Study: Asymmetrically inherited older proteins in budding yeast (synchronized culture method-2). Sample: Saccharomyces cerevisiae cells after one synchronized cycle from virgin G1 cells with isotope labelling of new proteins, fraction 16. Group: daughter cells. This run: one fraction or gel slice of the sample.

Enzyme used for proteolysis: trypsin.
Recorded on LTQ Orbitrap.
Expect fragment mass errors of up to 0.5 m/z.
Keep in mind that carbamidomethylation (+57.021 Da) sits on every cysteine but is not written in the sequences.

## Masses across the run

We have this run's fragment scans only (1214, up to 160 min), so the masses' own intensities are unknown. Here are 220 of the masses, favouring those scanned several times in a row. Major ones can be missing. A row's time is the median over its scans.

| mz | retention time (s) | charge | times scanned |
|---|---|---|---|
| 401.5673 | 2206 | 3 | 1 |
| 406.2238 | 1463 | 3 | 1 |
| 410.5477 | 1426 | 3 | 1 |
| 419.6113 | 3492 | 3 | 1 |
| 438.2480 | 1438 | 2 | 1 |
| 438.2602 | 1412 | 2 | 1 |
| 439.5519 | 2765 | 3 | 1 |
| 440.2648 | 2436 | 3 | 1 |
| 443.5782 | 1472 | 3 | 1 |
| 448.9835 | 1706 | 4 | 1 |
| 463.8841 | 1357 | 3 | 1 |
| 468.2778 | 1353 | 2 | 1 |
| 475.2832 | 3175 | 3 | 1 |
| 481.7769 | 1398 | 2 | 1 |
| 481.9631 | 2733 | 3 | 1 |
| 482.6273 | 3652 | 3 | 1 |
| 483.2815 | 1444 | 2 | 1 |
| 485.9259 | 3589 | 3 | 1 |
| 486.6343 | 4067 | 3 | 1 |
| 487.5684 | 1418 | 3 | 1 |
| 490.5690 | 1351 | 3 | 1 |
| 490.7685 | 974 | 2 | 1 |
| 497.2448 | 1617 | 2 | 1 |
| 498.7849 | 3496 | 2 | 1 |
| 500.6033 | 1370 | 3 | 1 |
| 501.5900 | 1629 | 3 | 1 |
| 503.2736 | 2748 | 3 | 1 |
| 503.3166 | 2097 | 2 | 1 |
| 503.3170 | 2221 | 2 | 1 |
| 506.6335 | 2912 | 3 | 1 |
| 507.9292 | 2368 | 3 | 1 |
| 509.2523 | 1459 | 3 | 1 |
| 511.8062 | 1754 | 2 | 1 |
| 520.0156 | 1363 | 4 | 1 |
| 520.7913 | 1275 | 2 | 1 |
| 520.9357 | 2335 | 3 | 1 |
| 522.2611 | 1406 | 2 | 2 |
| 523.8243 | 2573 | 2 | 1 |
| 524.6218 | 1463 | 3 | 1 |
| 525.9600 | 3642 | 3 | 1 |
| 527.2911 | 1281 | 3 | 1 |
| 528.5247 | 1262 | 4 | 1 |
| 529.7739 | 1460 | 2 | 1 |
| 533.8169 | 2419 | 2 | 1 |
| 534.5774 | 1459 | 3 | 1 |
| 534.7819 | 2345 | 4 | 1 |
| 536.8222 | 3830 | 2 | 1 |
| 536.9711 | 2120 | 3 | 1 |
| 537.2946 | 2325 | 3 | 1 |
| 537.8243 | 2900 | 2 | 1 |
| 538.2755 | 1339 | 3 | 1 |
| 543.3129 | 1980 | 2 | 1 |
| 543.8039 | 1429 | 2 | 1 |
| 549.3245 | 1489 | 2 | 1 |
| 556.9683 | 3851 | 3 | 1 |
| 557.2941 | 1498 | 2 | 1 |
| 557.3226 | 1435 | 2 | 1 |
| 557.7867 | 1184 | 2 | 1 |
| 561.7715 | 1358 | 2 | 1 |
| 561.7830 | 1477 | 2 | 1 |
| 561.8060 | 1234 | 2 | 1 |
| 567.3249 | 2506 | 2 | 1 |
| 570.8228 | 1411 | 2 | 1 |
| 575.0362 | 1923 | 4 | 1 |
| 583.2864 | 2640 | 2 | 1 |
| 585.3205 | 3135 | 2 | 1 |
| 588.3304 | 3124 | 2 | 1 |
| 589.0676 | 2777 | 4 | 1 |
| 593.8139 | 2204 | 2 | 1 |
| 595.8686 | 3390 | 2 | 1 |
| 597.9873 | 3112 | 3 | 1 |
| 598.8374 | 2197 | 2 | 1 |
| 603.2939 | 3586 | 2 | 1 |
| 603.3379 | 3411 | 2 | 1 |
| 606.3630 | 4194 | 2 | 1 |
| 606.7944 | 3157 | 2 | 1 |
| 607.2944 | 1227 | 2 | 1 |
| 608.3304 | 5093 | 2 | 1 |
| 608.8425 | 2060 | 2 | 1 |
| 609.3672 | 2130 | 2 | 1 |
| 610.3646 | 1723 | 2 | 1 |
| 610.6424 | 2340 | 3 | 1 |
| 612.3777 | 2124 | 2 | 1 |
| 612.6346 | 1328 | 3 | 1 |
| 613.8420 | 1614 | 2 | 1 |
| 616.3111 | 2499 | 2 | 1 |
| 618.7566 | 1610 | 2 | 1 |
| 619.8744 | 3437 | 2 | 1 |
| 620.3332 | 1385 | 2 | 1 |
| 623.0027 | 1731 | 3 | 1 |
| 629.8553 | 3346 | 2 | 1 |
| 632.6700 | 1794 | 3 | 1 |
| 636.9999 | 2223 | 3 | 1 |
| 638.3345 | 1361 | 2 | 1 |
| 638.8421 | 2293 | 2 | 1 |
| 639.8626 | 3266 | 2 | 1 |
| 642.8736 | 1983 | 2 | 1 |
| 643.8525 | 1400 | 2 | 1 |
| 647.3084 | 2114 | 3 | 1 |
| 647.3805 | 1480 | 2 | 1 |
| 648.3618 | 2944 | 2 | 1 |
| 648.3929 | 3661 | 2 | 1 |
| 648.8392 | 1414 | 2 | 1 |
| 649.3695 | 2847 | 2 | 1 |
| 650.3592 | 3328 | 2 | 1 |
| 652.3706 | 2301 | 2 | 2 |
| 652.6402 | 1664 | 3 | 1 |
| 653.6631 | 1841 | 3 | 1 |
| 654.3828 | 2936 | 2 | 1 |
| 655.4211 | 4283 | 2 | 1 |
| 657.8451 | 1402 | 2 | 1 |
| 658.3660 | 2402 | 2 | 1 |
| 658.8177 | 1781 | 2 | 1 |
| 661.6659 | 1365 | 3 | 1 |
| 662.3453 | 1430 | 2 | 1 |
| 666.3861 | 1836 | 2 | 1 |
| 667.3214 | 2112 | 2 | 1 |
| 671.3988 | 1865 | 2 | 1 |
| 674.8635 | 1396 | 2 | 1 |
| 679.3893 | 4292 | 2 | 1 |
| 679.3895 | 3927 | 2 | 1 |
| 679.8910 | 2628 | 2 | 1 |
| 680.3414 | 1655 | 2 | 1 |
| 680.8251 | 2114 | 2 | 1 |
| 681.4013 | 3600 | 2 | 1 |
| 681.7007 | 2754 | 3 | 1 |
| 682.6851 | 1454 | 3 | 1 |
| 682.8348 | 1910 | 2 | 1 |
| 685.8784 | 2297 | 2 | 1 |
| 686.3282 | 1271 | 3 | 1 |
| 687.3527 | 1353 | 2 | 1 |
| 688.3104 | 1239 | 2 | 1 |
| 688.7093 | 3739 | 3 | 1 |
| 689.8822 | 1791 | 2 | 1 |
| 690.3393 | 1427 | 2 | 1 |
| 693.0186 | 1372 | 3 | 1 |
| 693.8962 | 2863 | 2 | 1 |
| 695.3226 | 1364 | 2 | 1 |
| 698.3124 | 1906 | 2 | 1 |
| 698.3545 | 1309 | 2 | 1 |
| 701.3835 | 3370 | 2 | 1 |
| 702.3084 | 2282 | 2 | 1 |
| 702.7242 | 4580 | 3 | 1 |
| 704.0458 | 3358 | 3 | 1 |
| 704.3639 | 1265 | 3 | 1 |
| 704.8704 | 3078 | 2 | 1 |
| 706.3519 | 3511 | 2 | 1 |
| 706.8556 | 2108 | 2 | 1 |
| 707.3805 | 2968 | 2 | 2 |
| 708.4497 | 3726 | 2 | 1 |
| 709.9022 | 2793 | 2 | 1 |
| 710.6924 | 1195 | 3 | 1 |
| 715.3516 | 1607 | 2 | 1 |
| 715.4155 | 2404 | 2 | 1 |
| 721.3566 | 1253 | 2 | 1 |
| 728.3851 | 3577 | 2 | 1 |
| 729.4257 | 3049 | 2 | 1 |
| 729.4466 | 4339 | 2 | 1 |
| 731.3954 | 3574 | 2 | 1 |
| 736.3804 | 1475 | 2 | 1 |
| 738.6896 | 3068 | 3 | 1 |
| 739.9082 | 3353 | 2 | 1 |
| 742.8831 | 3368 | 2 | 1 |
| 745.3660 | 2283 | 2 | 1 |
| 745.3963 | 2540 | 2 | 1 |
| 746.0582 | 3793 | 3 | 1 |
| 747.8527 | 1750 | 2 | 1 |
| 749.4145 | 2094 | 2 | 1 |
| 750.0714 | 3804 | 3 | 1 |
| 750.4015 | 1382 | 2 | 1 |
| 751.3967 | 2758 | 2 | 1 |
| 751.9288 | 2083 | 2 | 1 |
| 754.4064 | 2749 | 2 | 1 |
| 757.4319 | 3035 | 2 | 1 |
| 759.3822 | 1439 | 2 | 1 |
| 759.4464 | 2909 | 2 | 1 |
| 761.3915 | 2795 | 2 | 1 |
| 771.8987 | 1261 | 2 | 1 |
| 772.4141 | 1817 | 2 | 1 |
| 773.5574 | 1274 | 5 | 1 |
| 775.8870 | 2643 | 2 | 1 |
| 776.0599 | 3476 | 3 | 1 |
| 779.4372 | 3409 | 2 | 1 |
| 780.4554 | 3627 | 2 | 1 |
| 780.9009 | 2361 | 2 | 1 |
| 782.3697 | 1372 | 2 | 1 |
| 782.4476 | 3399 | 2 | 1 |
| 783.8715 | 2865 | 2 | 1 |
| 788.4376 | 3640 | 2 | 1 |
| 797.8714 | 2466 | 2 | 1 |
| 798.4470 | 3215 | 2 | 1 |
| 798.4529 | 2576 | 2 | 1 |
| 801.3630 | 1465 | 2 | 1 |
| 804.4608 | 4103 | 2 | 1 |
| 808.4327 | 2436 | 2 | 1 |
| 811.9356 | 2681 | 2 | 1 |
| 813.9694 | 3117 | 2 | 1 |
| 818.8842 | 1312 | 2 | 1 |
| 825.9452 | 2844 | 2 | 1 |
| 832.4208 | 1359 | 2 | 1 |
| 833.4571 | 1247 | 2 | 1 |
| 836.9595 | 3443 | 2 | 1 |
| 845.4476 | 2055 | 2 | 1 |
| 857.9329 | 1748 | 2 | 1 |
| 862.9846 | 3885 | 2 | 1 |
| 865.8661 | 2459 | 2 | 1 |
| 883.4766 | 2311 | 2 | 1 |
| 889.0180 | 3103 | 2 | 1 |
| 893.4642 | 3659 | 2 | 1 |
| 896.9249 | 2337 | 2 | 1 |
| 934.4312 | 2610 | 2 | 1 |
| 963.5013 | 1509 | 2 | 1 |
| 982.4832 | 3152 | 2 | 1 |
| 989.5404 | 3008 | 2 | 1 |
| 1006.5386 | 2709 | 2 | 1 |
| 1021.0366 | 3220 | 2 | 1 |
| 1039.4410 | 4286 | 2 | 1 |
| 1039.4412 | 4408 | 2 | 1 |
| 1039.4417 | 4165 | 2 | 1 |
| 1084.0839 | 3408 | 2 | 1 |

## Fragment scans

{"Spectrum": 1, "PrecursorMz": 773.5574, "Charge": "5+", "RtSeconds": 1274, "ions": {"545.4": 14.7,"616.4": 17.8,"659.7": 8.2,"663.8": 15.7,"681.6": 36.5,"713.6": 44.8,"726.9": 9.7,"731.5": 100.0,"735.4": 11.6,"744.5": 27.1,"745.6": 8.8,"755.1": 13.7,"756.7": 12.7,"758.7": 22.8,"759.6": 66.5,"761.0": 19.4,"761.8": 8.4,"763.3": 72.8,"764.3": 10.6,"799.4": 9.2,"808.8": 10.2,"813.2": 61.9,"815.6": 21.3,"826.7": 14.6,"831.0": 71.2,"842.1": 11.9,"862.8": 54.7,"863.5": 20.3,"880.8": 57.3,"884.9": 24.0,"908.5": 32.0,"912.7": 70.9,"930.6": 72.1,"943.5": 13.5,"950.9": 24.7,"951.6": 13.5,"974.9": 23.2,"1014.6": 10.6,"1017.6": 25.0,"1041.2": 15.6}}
Rank 1: NHQYSSPDHHHHYNQQQQQQQAQAQAQAQAQAK
Match confidence: good
Peak labels: 545.4: y5; 616.4: y6; 744.5: y7; 815.6: y8; 943.5: y9; 1014.6: y10; 863.5: y16++; 756.7: b18+++; 908.5: b22+++; 799.4: b19+++ or y15++; 745.6: y7 iso1

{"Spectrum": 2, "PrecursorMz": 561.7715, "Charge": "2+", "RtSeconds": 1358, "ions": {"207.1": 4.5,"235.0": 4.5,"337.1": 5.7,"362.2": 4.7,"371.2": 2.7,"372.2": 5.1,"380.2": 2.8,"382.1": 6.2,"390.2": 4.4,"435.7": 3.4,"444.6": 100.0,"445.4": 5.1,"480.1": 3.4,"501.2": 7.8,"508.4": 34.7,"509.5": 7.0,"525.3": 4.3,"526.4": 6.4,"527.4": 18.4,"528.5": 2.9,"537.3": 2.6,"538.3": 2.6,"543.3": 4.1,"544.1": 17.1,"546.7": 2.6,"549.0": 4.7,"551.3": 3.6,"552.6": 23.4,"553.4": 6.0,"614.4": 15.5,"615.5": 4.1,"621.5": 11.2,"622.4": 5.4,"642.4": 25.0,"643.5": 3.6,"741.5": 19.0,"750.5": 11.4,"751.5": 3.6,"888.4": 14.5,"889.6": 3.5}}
Rank 1: AYFVDHNTR
Match confidence: firm
Peak labels: 390.2: y3; 527.4: y4; 642.4: y5; 741.5: y6; 371.2: y6++; 888.4: y7; 444.6: y7++; 526.4: y8++; 235.0: b2; 382.1: b3; 372.2: y3-H2O; 207.1: a2; 552.6: precursor-H2O++; 528.5: y4 iso1; 643.5: y5 iso1; 889.6: y7 iso1

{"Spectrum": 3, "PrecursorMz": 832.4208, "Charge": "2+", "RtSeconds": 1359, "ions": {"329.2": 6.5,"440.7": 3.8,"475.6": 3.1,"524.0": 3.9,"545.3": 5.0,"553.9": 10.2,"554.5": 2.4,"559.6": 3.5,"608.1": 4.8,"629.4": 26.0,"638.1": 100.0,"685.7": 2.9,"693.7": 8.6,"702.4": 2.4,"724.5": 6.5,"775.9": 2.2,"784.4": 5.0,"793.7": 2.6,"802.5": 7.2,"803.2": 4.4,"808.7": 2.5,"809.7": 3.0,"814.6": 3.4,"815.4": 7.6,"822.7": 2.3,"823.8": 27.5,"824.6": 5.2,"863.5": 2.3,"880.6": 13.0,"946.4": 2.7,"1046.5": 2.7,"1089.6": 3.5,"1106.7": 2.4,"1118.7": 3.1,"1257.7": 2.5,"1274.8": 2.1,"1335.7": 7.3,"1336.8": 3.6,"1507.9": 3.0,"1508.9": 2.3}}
Rank 1: IFEPAPESHNGRPGR
Match confidence: firm
Peak labels: 329.2: y3; 880.6: y8; 440.7: y8++; 1106.7: y10; 553.9: y10++; 1274.8: y12; 638.1: y12++; 702.4: y13++; 775.9: y14++; 784.4: b7; 1335.7: b12; 863.5: y8-NH3; 1089.6: y10-NH3; 1257.7: y12-NH3; 693.7: y13-H2O++ or y13-NH3++; 1336.8: b12 iso1

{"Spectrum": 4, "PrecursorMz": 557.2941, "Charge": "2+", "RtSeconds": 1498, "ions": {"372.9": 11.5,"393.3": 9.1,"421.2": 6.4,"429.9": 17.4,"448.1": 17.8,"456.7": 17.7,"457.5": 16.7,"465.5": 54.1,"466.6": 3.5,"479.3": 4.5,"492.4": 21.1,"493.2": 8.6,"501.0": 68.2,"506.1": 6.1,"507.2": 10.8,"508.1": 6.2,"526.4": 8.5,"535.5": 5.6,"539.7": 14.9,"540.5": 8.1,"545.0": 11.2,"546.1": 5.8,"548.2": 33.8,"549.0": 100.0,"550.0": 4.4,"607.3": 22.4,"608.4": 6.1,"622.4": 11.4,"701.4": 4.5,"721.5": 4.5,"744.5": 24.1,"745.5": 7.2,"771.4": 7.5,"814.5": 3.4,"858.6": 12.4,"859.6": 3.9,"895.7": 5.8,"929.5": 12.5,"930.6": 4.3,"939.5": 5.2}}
Rank 1: IAANHDVFAR
Match confidence: firm
Peak labels: 393.3: y3; 492.4: y4; 607.3: y5; 744.5: y6; 372.9: y6++; 858.6: y7; 429.9: y7++; 929.5: y8; 465.5: y8++; 501.0: y9++; 507.2: b5; 622.4: b6; 721.5: b7; 939.5: b9; 548.2: precursor-H2O++; 493.2: y4 iso1; 608.4: y5 iso1; 745.5: y6 iso1; 859.6: y7 iso1; 930.6: y8 iso1

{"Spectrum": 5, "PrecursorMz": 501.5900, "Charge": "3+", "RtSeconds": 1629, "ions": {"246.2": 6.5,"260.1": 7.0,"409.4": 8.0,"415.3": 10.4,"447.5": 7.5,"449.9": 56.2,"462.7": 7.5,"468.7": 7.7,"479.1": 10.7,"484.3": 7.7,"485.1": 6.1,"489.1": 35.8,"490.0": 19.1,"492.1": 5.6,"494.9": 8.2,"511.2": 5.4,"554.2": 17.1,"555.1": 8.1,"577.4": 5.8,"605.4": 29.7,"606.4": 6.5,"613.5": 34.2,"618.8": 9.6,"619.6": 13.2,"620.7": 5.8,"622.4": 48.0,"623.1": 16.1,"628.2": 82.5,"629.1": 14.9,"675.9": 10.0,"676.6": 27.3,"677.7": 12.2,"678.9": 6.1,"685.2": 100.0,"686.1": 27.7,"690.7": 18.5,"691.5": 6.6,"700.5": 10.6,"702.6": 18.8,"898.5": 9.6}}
Rank 1: VCHAHPTLSEAFK(+6.02)
Match confidence: firm
Peak labels: 700.5: y6; 898.5: y8; 449.9: y8++; 554.2: y10++; 622.4: y11++; 415.3: y11+++; 702.6: y12++; 468.7: y12+++; 260.1: b2; 605.4: b5; 675.9: b12++; 613.5: y11-H2O++; 577.4: a5; 606.4: b5 iso1

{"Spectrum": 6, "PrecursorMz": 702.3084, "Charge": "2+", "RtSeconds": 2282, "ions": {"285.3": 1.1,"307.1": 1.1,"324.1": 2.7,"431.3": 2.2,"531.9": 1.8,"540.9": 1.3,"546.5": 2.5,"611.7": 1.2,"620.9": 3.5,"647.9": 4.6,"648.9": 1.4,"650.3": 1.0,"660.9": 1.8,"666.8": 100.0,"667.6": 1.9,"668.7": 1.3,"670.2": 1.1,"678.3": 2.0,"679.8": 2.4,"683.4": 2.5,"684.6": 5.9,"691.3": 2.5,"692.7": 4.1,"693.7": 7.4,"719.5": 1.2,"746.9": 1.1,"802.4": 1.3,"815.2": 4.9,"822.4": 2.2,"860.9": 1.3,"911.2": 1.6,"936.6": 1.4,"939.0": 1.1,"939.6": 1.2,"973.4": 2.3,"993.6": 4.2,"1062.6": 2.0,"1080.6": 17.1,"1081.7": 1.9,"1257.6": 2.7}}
Rank 1: YCSGNIYDFHK
Match confidence: firm
Peak labels: 431.3: y3; 546.5: y4; 822.4: y6; 993.6: y8; 1080.6: y9; 324.1: b2; 973.4: b8; 1257.6: b10; 691.3: y5-H2O; 1081.7: y9 iso1

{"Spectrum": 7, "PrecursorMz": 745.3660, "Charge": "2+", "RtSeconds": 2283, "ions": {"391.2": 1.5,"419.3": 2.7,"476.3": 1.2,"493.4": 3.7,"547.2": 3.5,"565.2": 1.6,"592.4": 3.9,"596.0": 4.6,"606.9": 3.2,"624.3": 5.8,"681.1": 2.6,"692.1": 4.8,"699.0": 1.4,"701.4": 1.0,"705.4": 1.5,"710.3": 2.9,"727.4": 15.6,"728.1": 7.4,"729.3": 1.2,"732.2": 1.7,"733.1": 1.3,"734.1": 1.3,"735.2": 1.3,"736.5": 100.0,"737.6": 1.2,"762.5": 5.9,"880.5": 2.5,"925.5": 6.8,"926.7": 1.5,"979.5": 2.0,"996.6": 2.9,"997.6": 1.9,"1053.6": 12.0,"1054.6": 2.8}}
Rank 1: EIGHGAYGIVCSAR
Match confidence: firm
Peak labels: 493.4: y4; 592.4: y5; 705.4: y6; 762.5: y7; 925.5: y8; 996.6: y9; 1053.6: y10; 596.0: y11++; 624.3: y12++; 681.1: y13++; 419.3: b4-H2O; 547.2: b6-H2O; 710.3: b7-H2O; 880.5: b9-H2O; 736.5: precursor-H2O++; 926.7: y8 iso1; 1054.6: y10 iso1

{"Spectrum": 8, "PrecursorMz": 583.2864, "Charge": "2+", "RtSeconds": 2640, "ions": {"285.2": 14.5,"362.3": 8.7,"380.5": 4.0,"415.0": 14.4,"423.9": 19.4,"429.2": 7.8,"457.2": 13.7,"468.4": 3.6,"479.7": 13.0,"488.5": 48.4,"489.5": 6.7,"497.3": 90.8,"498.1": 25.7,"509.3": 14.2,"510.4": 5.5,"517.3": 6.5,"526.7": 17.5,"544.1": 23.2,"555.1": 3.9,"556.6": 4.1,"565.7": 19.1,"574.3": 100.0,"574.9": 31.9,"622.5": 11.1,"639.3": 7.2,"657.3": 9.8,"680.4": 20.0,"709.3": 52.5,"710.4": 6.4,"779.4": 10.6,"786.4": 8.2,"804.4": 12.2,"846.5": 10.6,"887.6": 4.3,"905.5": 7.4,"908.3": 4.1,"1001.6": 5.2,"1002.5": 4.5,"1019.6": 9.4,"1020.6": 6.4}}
Rank 1: GDFHSIFTNK
Match confidence: firm
Peak labels: 362.3: y3; 509.3: y4; 622.5: y5; 709.3: y6; 846.5: y7; 423.9: y7++; 497.3: y8++; 555.1: y9++; 457.2: b4; 657.3: b6; 804.4: b7; 905.5: b8; 1019.6: b9; 415.0: y7-H2O++; 488.5: y8-H2O++; 639.3: b6-H2O; 786.4: b7-H2O; 887.6: b8-H2O; 1001.6: b9-H2O; 429.2: a4; 574.3: precursor-H2O++; 510.4: y4 iso1; 710.4: y6 iso1; 1020.6: b9 iso1

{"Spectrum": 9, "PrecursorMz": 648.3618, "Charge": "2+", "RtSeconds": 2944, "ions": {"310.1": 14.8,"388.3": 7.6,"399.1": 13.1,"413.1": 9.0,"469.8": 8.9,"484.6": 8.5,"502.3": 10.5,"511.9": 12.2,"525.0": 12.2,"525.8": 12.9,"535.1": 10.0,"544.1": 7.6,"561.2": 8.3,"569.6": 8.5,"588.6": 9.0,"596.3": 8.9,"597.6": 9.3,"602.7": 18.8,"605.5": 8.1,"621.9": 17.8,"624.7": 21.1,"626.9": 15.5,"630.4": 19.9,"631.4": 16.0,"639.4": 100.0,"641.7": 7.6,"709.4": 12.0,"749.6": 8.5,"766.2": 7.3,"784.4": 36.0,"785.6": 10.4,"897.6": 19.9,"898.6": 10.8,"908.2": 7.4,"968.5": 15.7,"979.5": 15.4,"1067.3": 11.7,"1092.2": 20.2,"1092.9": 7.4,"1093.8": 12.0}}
Rank 1: EVVALMGAHALGK
Match confidence: firm
Peak labels: 388.3: y4; 525.0: y5; 596.3: y6; 784.4: y8; 897.6: y9; 968.5: y10; 484.6: y10++; 1067.3: y11; 399.1: b4; 908.2: b9; 979.5: b10; 766.2: y8-H2O; 310.1: b3-H2O; 639.4: precursor-H2O++; 898.6: y9 iso1

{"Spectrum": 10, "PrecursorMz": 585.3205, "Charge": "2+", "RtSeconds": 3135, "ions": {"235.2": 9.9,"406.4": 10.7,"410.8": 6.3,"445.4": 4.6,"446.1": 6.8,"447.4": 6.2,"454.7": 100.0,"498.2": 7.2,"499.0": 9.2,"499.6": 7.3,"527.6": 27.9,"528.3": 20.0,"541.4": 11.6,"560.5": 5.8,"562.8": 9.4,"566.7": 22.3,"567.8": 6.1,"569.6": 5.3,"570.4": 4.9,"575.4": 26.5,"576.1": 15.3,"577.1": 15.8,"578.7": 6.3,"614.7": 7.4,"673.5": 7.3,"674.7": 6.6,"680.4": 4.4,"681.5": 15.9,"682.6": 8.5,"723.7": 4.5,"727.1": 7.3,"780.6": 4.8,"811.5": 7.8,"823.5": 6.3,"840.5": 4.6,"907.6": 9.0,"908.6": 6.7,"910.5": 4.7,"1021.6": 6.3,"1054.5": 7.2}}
Rank 1: DFPHLIVSNK
Match confidence: firm
Peak labels: 560.5: y5; 673.5: y6; 907.6: y8; 454.7: y8++; 235.2: a2; 576.1: precursor-H2O++; 908.6: y8 iso1

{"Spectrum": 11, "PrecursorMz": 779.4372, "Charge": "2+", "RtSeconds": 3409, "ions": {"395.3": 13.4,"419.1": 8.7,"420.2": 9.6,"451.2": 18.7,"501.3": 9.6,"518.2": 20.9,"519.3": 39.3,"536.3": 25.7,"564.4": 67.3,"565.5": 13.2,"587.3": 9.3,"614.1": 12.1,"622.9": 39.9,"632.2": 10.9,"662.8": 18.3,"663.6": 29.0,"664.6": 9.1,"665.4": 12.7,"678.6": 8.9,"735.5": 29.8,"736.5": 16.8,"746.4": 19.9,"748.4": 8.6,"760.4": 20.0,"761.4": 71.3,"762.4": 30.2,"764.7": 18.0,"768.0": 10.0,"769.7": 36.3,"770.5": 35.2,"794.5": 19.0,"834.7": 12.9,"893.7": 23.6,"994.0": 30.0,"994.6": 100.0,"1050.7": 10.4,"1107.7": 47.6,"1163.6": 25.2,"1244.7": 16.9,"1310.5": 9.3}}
Rank 1: ALEHITVTQGIFTK
Match confidence: firm
Peak labels: 395.3: y3; 794.5: y7; 893.7: y8; 994.6: y9; 1107.7: y10; 1244.7: y11; 622.9: y11++; 451.2: b4; 564.4: b5; 665.4: b6; 764.7: b7; 1050.7: b10; 1163.6: b11; 678.6: y12-H2O++; 746.4: b7-H2O; 536.3: a5

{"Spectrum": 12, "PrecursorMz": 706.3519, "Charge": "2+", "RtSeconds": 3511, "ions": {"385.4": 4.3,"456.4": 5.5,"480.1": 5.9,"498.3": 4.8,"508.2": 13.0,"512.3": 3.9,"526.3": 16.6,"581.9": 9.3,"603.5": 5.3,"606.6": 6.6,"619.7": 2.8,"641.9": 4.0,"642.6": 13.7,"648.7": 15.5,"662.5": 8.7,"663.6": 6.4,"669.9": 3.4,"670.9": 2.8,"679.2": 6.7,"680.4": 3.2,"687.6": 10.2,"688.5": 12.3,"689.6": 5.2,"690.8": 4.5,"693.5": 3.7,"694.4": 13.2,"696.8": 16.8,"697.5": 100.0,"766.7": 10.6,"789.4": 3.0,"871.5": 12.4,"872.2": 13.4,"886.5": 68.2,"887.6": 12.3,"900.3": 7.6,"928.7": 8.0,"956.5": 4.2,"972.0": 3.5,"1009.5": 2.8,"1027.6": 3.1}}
Rank 1: EAMGHPWFAPIR
Match confidence: firm
Peak labels: 385.4: y3; 456.4: y4; 603.5: y5; 789.4: y6; 886.5: y7; 512.3: y8++; 606.6: y10++; 641.9: y11++; 526.3: b5; 956.5: b8; 1027.6: b9; 508.2: b5-H2O; 1009.5: b9-H2O; 498.3: a5; 697.5: precursor-H2O++; 887.6: y7 iso1

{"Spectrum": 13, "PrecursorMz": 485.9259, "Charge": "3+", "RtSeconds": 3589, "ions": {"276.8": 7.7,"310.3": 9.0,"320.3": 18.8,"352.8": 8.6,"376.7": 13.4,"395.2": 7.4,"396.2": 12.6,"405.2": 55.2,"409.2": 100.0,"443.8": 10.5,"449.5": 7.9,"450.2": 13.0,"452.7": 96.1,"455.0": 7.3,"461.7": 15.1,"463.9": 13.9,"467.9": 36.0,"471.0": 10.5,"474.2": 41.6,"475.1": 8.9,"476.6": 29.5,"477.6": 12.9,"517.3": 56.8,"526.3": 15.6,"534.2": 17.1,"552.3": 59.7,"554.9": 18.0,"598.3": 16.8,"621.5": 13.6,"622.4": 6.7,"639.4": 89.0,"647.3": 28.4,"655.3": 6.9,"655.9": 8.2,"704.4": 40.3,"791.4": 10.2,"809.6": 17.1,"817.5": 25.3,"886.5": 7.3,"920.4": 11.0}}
Rank 1: AHIDPLGISFGSNK
Match confidence: firm
Peak labels: 405.2: y4; 552.3: y5; 276.8: y5++; 639.4: y6; 320.3: y6++; 376.7: y7++; 461.7: y9++; 534.2: b5; 647.3: b6; 704.4: b7; 352.8: b7++; 817.5: b8; 409.2: b8++; 452.7: b9++; 526.3: b10++; 554.9: b11++; 598.3: b12++; 655.3: b13++; 396.2: y8-H2O++; 886.5: b9-H2O; 443.8: b9-H2O++; 517.3: b10-H2O++

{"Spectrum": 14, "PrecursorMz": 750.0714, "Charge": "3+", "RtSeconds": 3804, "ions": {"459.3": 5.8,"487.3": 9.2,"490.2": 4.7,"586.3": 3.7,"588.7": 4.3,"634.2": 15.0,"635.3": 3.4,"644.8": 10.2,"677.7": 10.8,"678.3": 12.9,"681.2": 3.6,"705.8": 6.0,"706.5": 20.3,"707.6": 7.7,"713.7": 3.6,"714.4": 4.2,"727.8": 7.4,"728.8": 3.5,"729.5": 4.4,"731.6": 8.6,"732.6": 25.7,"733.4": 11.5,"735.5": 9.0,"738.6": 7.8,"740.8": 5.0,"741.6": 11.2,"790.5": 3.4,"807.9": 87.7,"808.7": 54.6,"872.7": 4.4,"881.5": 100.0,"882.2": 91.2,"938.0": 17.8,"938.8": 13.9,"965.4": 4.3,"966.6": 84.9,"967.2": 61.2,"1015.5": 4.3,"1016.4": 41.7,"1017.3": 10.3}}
Rank 1: GCVGIFPEGGSHDR(+6.02)PSLLPIK(+6.02)
Match confidence: good
Peak labels: 807.9: y15++; 881.5: y16++; 938.0: y17++; 966.6: y18++; 644.8: y18+++; 1016.4: y19++; 487.3: b5; 634.2: b6; 738.6: b14++; 731.6: b7 or y20+++; 635.3: b6 iso1

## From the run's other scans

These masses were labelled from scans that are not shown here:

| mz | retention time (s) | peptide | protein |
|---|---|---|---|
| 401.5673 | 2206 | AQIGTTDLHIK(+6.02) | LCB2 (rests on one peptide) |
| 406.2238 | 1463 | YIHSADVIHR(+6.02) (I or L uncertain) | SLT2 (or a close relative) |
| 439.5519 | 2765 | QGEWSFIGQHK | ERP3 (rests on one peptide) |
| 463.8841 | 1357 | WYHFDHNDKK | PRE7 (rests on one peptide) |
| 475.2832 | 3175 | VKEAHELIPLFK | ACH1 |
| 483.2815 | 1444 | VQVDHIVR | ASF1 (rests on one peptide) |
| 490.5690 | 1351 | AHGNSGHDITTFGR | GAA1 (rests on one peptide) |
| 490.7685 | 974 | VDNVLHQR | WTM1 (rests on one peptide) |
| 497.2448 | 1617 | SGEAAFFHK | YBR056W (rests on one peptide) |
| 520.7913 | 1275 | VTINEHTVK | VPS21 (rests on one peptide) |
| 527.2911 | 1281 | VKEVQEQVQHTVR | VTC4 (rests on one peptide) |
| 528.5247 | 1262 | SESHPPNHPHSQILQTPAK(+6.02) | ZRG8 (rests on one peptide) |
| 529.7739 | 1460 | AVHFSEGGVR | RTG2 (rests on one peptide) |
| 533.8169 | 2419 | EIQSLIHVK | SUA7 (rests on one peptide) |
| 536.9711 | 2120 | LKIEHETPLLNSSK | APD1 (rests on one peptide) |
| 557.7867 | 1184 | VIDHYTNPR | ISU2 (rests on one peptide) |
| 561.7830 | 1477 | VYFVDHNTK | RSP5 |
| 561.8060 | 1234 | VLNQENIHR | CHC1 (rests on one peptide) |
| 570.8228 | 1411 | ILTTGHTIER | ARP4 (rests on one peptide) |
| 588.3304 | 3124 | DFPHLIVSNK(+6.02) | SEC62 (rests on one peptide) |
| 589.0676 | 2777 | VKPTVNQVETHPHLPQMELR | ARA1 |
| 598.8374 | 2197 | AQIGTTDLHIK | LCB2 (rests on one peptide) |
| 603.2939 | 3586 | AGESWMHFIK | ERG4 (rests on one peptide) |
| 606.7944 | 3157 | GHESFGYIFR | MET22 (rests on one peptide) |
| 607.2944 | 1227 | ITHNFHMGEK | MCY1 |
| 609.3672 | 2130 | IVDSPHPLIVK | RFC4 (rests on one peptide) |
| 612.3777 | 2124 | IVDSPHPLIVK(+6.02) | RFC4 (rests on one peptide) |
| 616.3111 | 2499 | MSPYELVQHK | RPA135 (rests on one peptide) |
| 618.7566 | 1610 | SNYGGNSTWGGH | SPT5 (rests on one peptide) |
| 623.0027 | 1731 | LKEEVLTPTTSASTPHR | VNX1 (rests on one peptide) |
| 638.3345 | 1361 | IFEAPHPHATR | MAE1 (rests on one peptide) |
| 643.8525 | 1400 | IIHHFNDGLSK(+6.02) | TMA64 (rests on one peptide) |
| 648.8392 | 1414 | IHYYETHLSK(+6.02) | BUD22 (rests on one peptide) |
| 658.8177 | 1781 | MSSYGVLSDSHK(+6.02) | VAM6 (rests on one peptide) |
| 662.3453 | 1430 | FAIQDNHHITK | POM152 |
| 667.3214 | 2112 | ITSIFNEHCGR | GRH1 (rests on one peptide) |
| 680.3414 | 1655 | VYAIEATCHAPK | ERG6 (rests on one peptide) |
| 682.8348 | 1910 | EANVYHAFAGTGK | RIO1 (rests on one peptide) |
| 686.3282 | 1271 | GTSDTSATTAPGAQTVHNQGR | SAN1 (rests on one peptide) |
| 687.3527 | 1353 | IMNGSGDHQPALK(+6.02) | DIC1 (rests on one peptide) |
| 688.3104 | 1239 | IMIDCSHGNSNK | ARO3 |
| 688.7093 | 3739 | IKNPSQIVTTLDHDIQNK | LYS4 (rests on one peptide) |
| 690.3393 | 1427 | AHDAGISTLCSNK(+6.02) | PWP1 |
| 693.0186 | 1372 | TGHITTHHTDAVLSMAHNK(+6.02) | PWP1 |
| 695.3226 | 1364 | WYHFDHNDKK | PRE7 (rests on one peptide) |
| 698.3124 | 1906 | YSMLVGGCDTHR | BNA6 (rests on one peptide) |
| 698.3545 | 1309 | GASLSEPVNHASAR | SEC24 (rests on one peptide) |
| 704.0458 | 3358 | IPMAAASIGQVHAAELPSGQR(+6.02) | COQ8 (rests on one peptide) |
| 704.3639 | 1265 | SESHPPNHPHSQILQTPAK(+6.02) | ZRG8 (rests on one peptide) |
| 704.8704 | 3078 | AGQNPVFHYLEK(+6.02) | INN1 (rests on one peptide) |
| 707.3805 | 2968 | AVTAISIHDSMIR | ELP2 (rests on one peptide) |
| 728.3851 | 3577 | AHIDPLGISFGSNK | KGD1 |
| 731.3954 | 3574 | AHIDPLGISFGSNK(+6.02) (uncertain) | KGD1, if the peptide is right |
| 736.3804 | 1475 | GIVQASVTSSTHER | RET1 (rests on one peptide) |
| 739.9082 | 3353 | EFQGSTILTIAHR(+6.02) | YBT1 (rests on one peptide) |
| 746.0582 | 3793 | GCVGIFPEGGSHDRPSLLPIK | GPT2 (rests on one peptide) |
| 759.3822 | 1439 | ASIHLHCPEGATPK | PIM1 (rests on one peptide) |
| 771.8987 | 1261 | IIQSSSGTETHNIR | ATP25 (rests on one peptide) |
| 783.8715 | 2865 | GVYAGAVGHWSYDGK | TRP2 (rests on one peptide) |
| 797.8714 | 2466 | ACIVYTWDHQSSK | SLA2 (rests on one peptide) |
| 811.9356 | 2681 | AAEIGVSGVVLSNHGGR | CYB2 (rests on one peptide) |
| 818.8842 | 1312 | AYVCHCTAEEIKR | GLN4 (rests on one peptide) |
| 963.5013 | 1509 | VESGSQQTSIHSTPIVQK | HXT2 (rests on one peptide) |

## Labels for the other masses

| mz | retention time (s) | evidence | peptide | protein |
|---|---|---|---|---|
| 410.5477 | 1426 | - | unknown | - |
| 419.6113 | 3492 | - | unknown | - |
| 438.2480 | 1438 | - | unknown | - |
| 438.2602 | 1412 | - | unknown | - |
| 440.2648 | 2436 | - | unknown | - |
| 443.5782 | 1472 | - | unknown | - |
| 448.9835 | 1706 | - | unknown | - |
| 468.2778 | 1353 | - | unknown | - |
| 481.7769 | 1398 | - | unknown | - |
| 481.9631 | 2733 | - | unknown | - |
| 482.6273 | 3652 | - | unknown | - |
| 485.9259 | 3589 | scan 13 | AHIDPLGISFGSNK | KGD1 |
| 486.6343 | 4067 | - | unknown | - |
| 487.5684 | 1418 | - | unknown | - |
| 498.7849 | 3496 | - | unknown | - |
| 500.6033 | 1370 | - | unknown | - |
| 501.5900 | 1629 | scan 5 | VCHAHPTLSEAFK(+6.02) | LPD1 |
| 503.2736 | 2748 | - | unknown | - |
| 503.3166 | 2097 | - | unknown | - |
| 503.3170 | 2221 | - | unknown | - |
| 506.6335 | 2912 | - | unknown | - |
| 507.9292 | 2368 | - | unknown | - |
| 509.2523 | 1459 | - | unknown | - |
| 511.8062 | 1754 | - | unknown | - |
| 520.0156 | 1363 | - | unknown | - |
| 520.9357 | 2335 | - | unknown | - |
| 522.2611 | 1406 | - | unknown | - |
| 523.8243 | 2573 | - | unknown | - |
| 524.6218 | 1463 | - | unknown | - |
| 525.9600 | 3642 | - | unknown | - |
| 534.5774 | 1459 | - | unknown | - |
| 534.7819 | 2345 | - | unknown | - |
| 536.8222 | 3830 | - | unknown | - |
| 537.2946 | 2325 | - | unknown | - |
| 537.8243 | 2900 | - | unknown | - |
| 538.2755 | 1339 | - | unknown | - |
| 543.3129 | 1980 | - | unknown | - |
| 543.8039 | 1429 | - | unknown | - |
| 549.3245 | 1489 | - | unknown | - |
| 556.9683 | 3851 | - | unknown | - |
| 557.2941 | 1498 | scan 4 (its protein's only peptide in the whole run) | IAANHDVFAR | UFD2 (rests on one peptide) |
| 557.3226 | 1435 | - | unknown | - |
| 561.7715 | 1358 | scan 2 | AYFVDHNTR | RSP5 |
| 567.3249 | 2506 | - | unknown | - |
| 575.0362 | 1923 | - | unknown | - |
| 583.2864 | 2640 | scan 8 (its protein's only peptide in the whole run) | GDFHSIFTNK | RFA1 (rests on one peptide) |
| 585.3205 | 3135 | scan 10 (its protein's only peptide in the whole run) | DFPHLIVSNK | SEC62 (rests on one peptide) |
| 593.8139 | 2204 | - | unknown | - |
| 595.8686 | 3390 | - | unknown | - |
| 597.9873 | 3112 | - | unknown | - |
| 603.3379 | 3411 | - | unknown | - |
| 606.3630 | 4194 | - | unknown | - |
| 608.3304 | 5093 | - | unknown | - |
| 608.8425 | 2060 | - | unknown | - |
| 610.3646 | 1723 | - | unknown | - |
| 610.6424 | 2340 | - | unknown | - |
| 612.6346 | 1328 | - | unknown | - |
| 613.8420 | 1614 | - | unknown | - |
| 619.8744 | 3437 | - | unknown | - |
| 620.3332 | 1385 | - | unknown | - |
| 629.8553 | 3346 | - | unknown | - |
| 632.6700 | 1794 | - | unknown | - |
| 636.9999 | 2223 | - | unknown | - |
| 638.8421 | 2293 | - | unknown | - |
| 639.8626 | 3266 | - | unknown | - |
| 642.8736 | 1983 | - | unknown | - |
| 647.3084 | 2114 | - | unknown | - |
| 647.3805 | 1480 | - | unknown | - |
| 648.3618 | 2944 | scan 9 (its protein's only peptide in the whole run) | EVVALMGAHALGK | CCP1 (rests on one peptide) |
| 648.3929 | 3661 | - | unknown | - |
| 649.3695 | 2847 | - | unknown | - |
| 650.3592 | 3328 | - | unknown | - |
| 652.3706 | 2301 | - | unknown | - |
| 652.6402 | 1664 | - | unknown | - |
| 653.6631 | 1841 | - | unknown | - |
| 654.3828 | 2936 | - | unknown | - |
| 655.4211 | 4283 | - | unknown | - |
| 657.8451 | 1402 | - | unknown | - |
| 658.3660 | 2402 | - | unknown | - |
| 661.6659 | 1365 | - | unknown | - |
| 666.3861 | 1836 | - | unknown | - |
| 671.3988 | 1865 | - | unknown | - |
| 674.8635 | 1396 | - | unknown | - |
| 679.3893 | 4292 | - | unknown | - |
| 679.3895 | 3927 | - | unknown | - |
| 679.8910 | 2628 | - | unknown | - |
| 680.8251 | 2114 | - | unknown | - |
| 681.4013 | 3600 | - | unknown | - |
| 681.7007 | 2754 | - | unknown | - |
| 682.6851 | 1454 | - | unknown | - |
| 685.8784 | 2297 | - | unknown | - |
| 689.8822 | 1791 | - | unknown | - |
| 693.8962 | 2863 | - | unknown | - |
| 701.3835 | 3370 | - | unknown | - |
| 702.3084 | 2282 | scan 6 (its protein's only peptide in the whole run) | YCSGNIYDFHK | NUP192 (rests on one peptide) |
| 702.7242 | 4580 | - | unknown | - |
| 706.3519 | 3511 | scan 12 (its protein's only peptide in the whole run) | EAMGHPWFAPIR | CKA1 (rests on one peptide) |
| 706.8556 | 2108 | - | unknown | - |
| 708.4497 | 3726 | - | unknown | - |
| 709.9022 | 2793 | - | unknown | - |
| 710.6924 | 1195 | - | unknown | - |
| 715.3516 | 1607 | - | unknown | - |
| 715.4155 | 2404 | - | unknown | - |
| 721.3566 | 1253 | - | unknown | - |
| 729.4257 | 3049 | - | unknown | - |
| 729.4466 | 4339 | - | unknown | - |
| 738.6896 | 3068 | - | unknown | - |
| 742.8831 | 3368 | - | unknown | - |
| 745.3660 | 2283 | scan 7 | EIGHGAYGIVCSAR | SLT2 |
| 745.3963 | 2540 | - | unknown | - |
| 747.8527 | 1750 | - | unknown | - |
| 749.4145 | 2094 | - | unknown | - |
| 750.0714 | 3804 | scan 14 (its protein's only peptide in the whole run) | GCVGIFPEGGSHDR(+6.02)PSLLPIK(+6.02) | GPT2 (rests on one peptide) |
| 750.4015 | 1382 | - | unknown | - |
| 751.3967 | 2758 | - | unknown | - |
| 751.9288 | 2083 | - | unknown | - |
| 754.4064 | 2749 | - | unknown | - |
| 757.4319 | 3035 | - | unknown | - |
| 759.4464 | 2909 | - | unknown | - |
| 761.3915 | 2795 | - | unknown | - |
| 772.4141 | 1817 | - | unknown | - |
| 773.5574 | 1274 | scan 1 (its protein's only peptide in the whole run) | NHQYSSPDHHHHYNQQQQQQQAQAQAQAQAQAK | YCK2 (rests on one peptide) |
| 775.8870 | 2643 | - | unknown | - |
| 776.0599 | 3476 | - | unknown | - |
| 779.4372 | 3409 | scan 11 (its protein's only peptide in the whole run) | ALEHITVTQGIFTK | CLU1 (rests on one peptide) |
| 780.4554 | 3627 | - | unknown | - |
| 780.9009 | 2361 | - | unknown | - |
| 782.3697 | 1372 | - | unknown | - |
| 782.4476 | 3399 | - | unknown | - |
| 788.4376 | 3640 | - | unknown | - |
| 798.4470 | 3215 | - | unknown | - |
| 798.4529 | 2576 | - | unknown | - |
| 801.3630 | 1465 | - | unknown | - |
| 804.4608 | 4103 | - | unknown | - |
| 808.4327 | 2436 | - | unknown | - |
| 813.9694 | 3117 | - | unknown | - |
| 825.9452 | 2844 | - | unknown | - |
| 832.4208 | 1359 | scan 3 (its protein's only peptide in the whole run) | IFEPAPESHNGRPGR | PRP43 (rests on one peptide) |
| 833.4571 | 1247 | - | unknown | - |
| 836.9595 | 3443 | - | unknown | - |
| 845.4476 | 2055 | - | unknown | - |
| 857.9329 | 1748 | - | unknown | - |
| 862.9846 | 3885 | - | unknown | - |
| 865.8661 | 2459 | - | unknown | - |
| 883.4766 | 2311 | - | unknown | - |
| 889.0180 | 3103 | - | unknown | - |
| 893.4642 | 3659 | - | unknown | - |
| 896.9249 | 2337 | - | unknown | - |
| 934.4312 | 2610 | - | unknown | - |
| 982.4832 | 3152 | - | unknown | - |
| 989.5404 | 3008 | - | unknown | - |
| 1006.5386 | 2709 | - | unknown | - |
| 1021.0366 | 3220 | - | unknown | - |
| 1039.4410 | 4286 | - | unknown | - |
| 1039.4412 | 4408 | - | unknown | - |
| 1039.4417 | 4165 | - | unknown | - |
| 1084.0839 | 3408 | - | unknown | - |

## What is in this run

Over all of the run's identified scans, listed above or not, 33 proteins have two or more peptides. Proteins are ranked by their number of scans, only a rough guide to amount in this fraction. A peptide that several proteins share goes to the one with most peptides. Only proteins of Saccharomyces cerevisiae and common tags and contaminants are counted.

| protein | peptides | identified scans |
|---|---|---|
| Enolase 2 (ENO2, P00925) | 2 | 60 |
| Pyruvate kinase 1 (CDC19, P00549) | 3 | 56 |
| Small ribosomal subunit protein eS4B (RPS4B, P0CX36) | 2 | 52 |
| Alcohol dehydrogenase 1 (ADH1, P00330) | 2 | 28 |
| Elongation factor 2 (EFT1, P32324) | 2 | 22 |
| Phosphoribosylformylglycinamidine synthase (ADE6, P38972) | 5 | 5 |
| 2-oxoglutarate dehydrogenase, mitochondrial (KGD1, P20967) | 2 | 5 |
| Acetyl-CoA hydrolase (ACH1, P32316) | 3 | 4 |
| rRNA biogenesis protein RRP5 (RRP5, Q05022) | 3 | 4 |
| Threonine--tRNA ligase, cytoplasmic (THS1, P04801) | 3 | 4 |
| Large ribosomal subunit protein uL4A (RPL4A, P10664) (or a close relative) | 2 | 4 |
| Dihydrolipoyl dehydrogenase, mitochondrial (LPD1, P09624) | 2 | 4 |
| Periodic tryptophan protein 1 (PWP1, P21304) | 2 | 3 |
| Nucleoporin POM152 (POM152, P39685) | 2 | 3 |
| Fructose-bisphosphate aldolase (FBA1, P14540) | 2 | 3 |
| Ketol-acid reductoisomerase, mitochondrial (ILV5, P06168) | 2 | 3 |
| Mitogen-activated protein kinase SLT2/MPK1 (SLT2, Q00772) | 2 | 3 |
| Putative mitochondrial cysteine synthase (MCY1, P53206) | 2 | 3 |
| D-arabinose dehydrogenase [NAD(P)+] heavy chain (ARA1, P38115) | 2 | 3 |
| Glutamine--fructose-6-phosphate aminotransferase [isomerizing] (GFA1, P14742) | 2 | 3 |
| Elongation factor 1-alpha (TEF1, P02994) | 2 | 2 |
| NADPH dehydrogenase 2 (OYE2, Q03558) | 2 | 2 |
| Phospho-2-dehydro-3-deoxyheptonate aldolase, tyrosine-inhibited (ARO4, P32449) | 2 | 2 |
| ATP-dependent 6-phosphofructokinase subunit beta (PFK2, P16862) | 2 | 2 |
| Serine hydroxymethyltransferase, cytosolic (SHM2, P37291) | 2 | 2 |
| DNA-directed RNA polymerase II subunit RPB2 (RPB2, P08518) | 2 | 2 |
| Fumarate reductase 1 (FRD1, P32614) | 2 | 2 |
| E3 ubiquitin-protein ligase RSP5 (RSP5, P39940) | 2 | 2 |
| Ubiquitin-activating enzyme E1 1 (UBA1, P22515) | 2 | 2 |
| Ornithine aminotransferase (CAR2, P07991) | 2 | 2 |
| Phospho-2-dehydro-3-deoxyheptonate aldolase, phenylalanine-inhibited (ARO3, P14843) | 2 | 2 |
| Protein MSS51, mitochondrial (MSS51, P32335) | 2 | 2 |
| Phosphoglycerate kinase (PGK1, P00560) | 2 | 2 |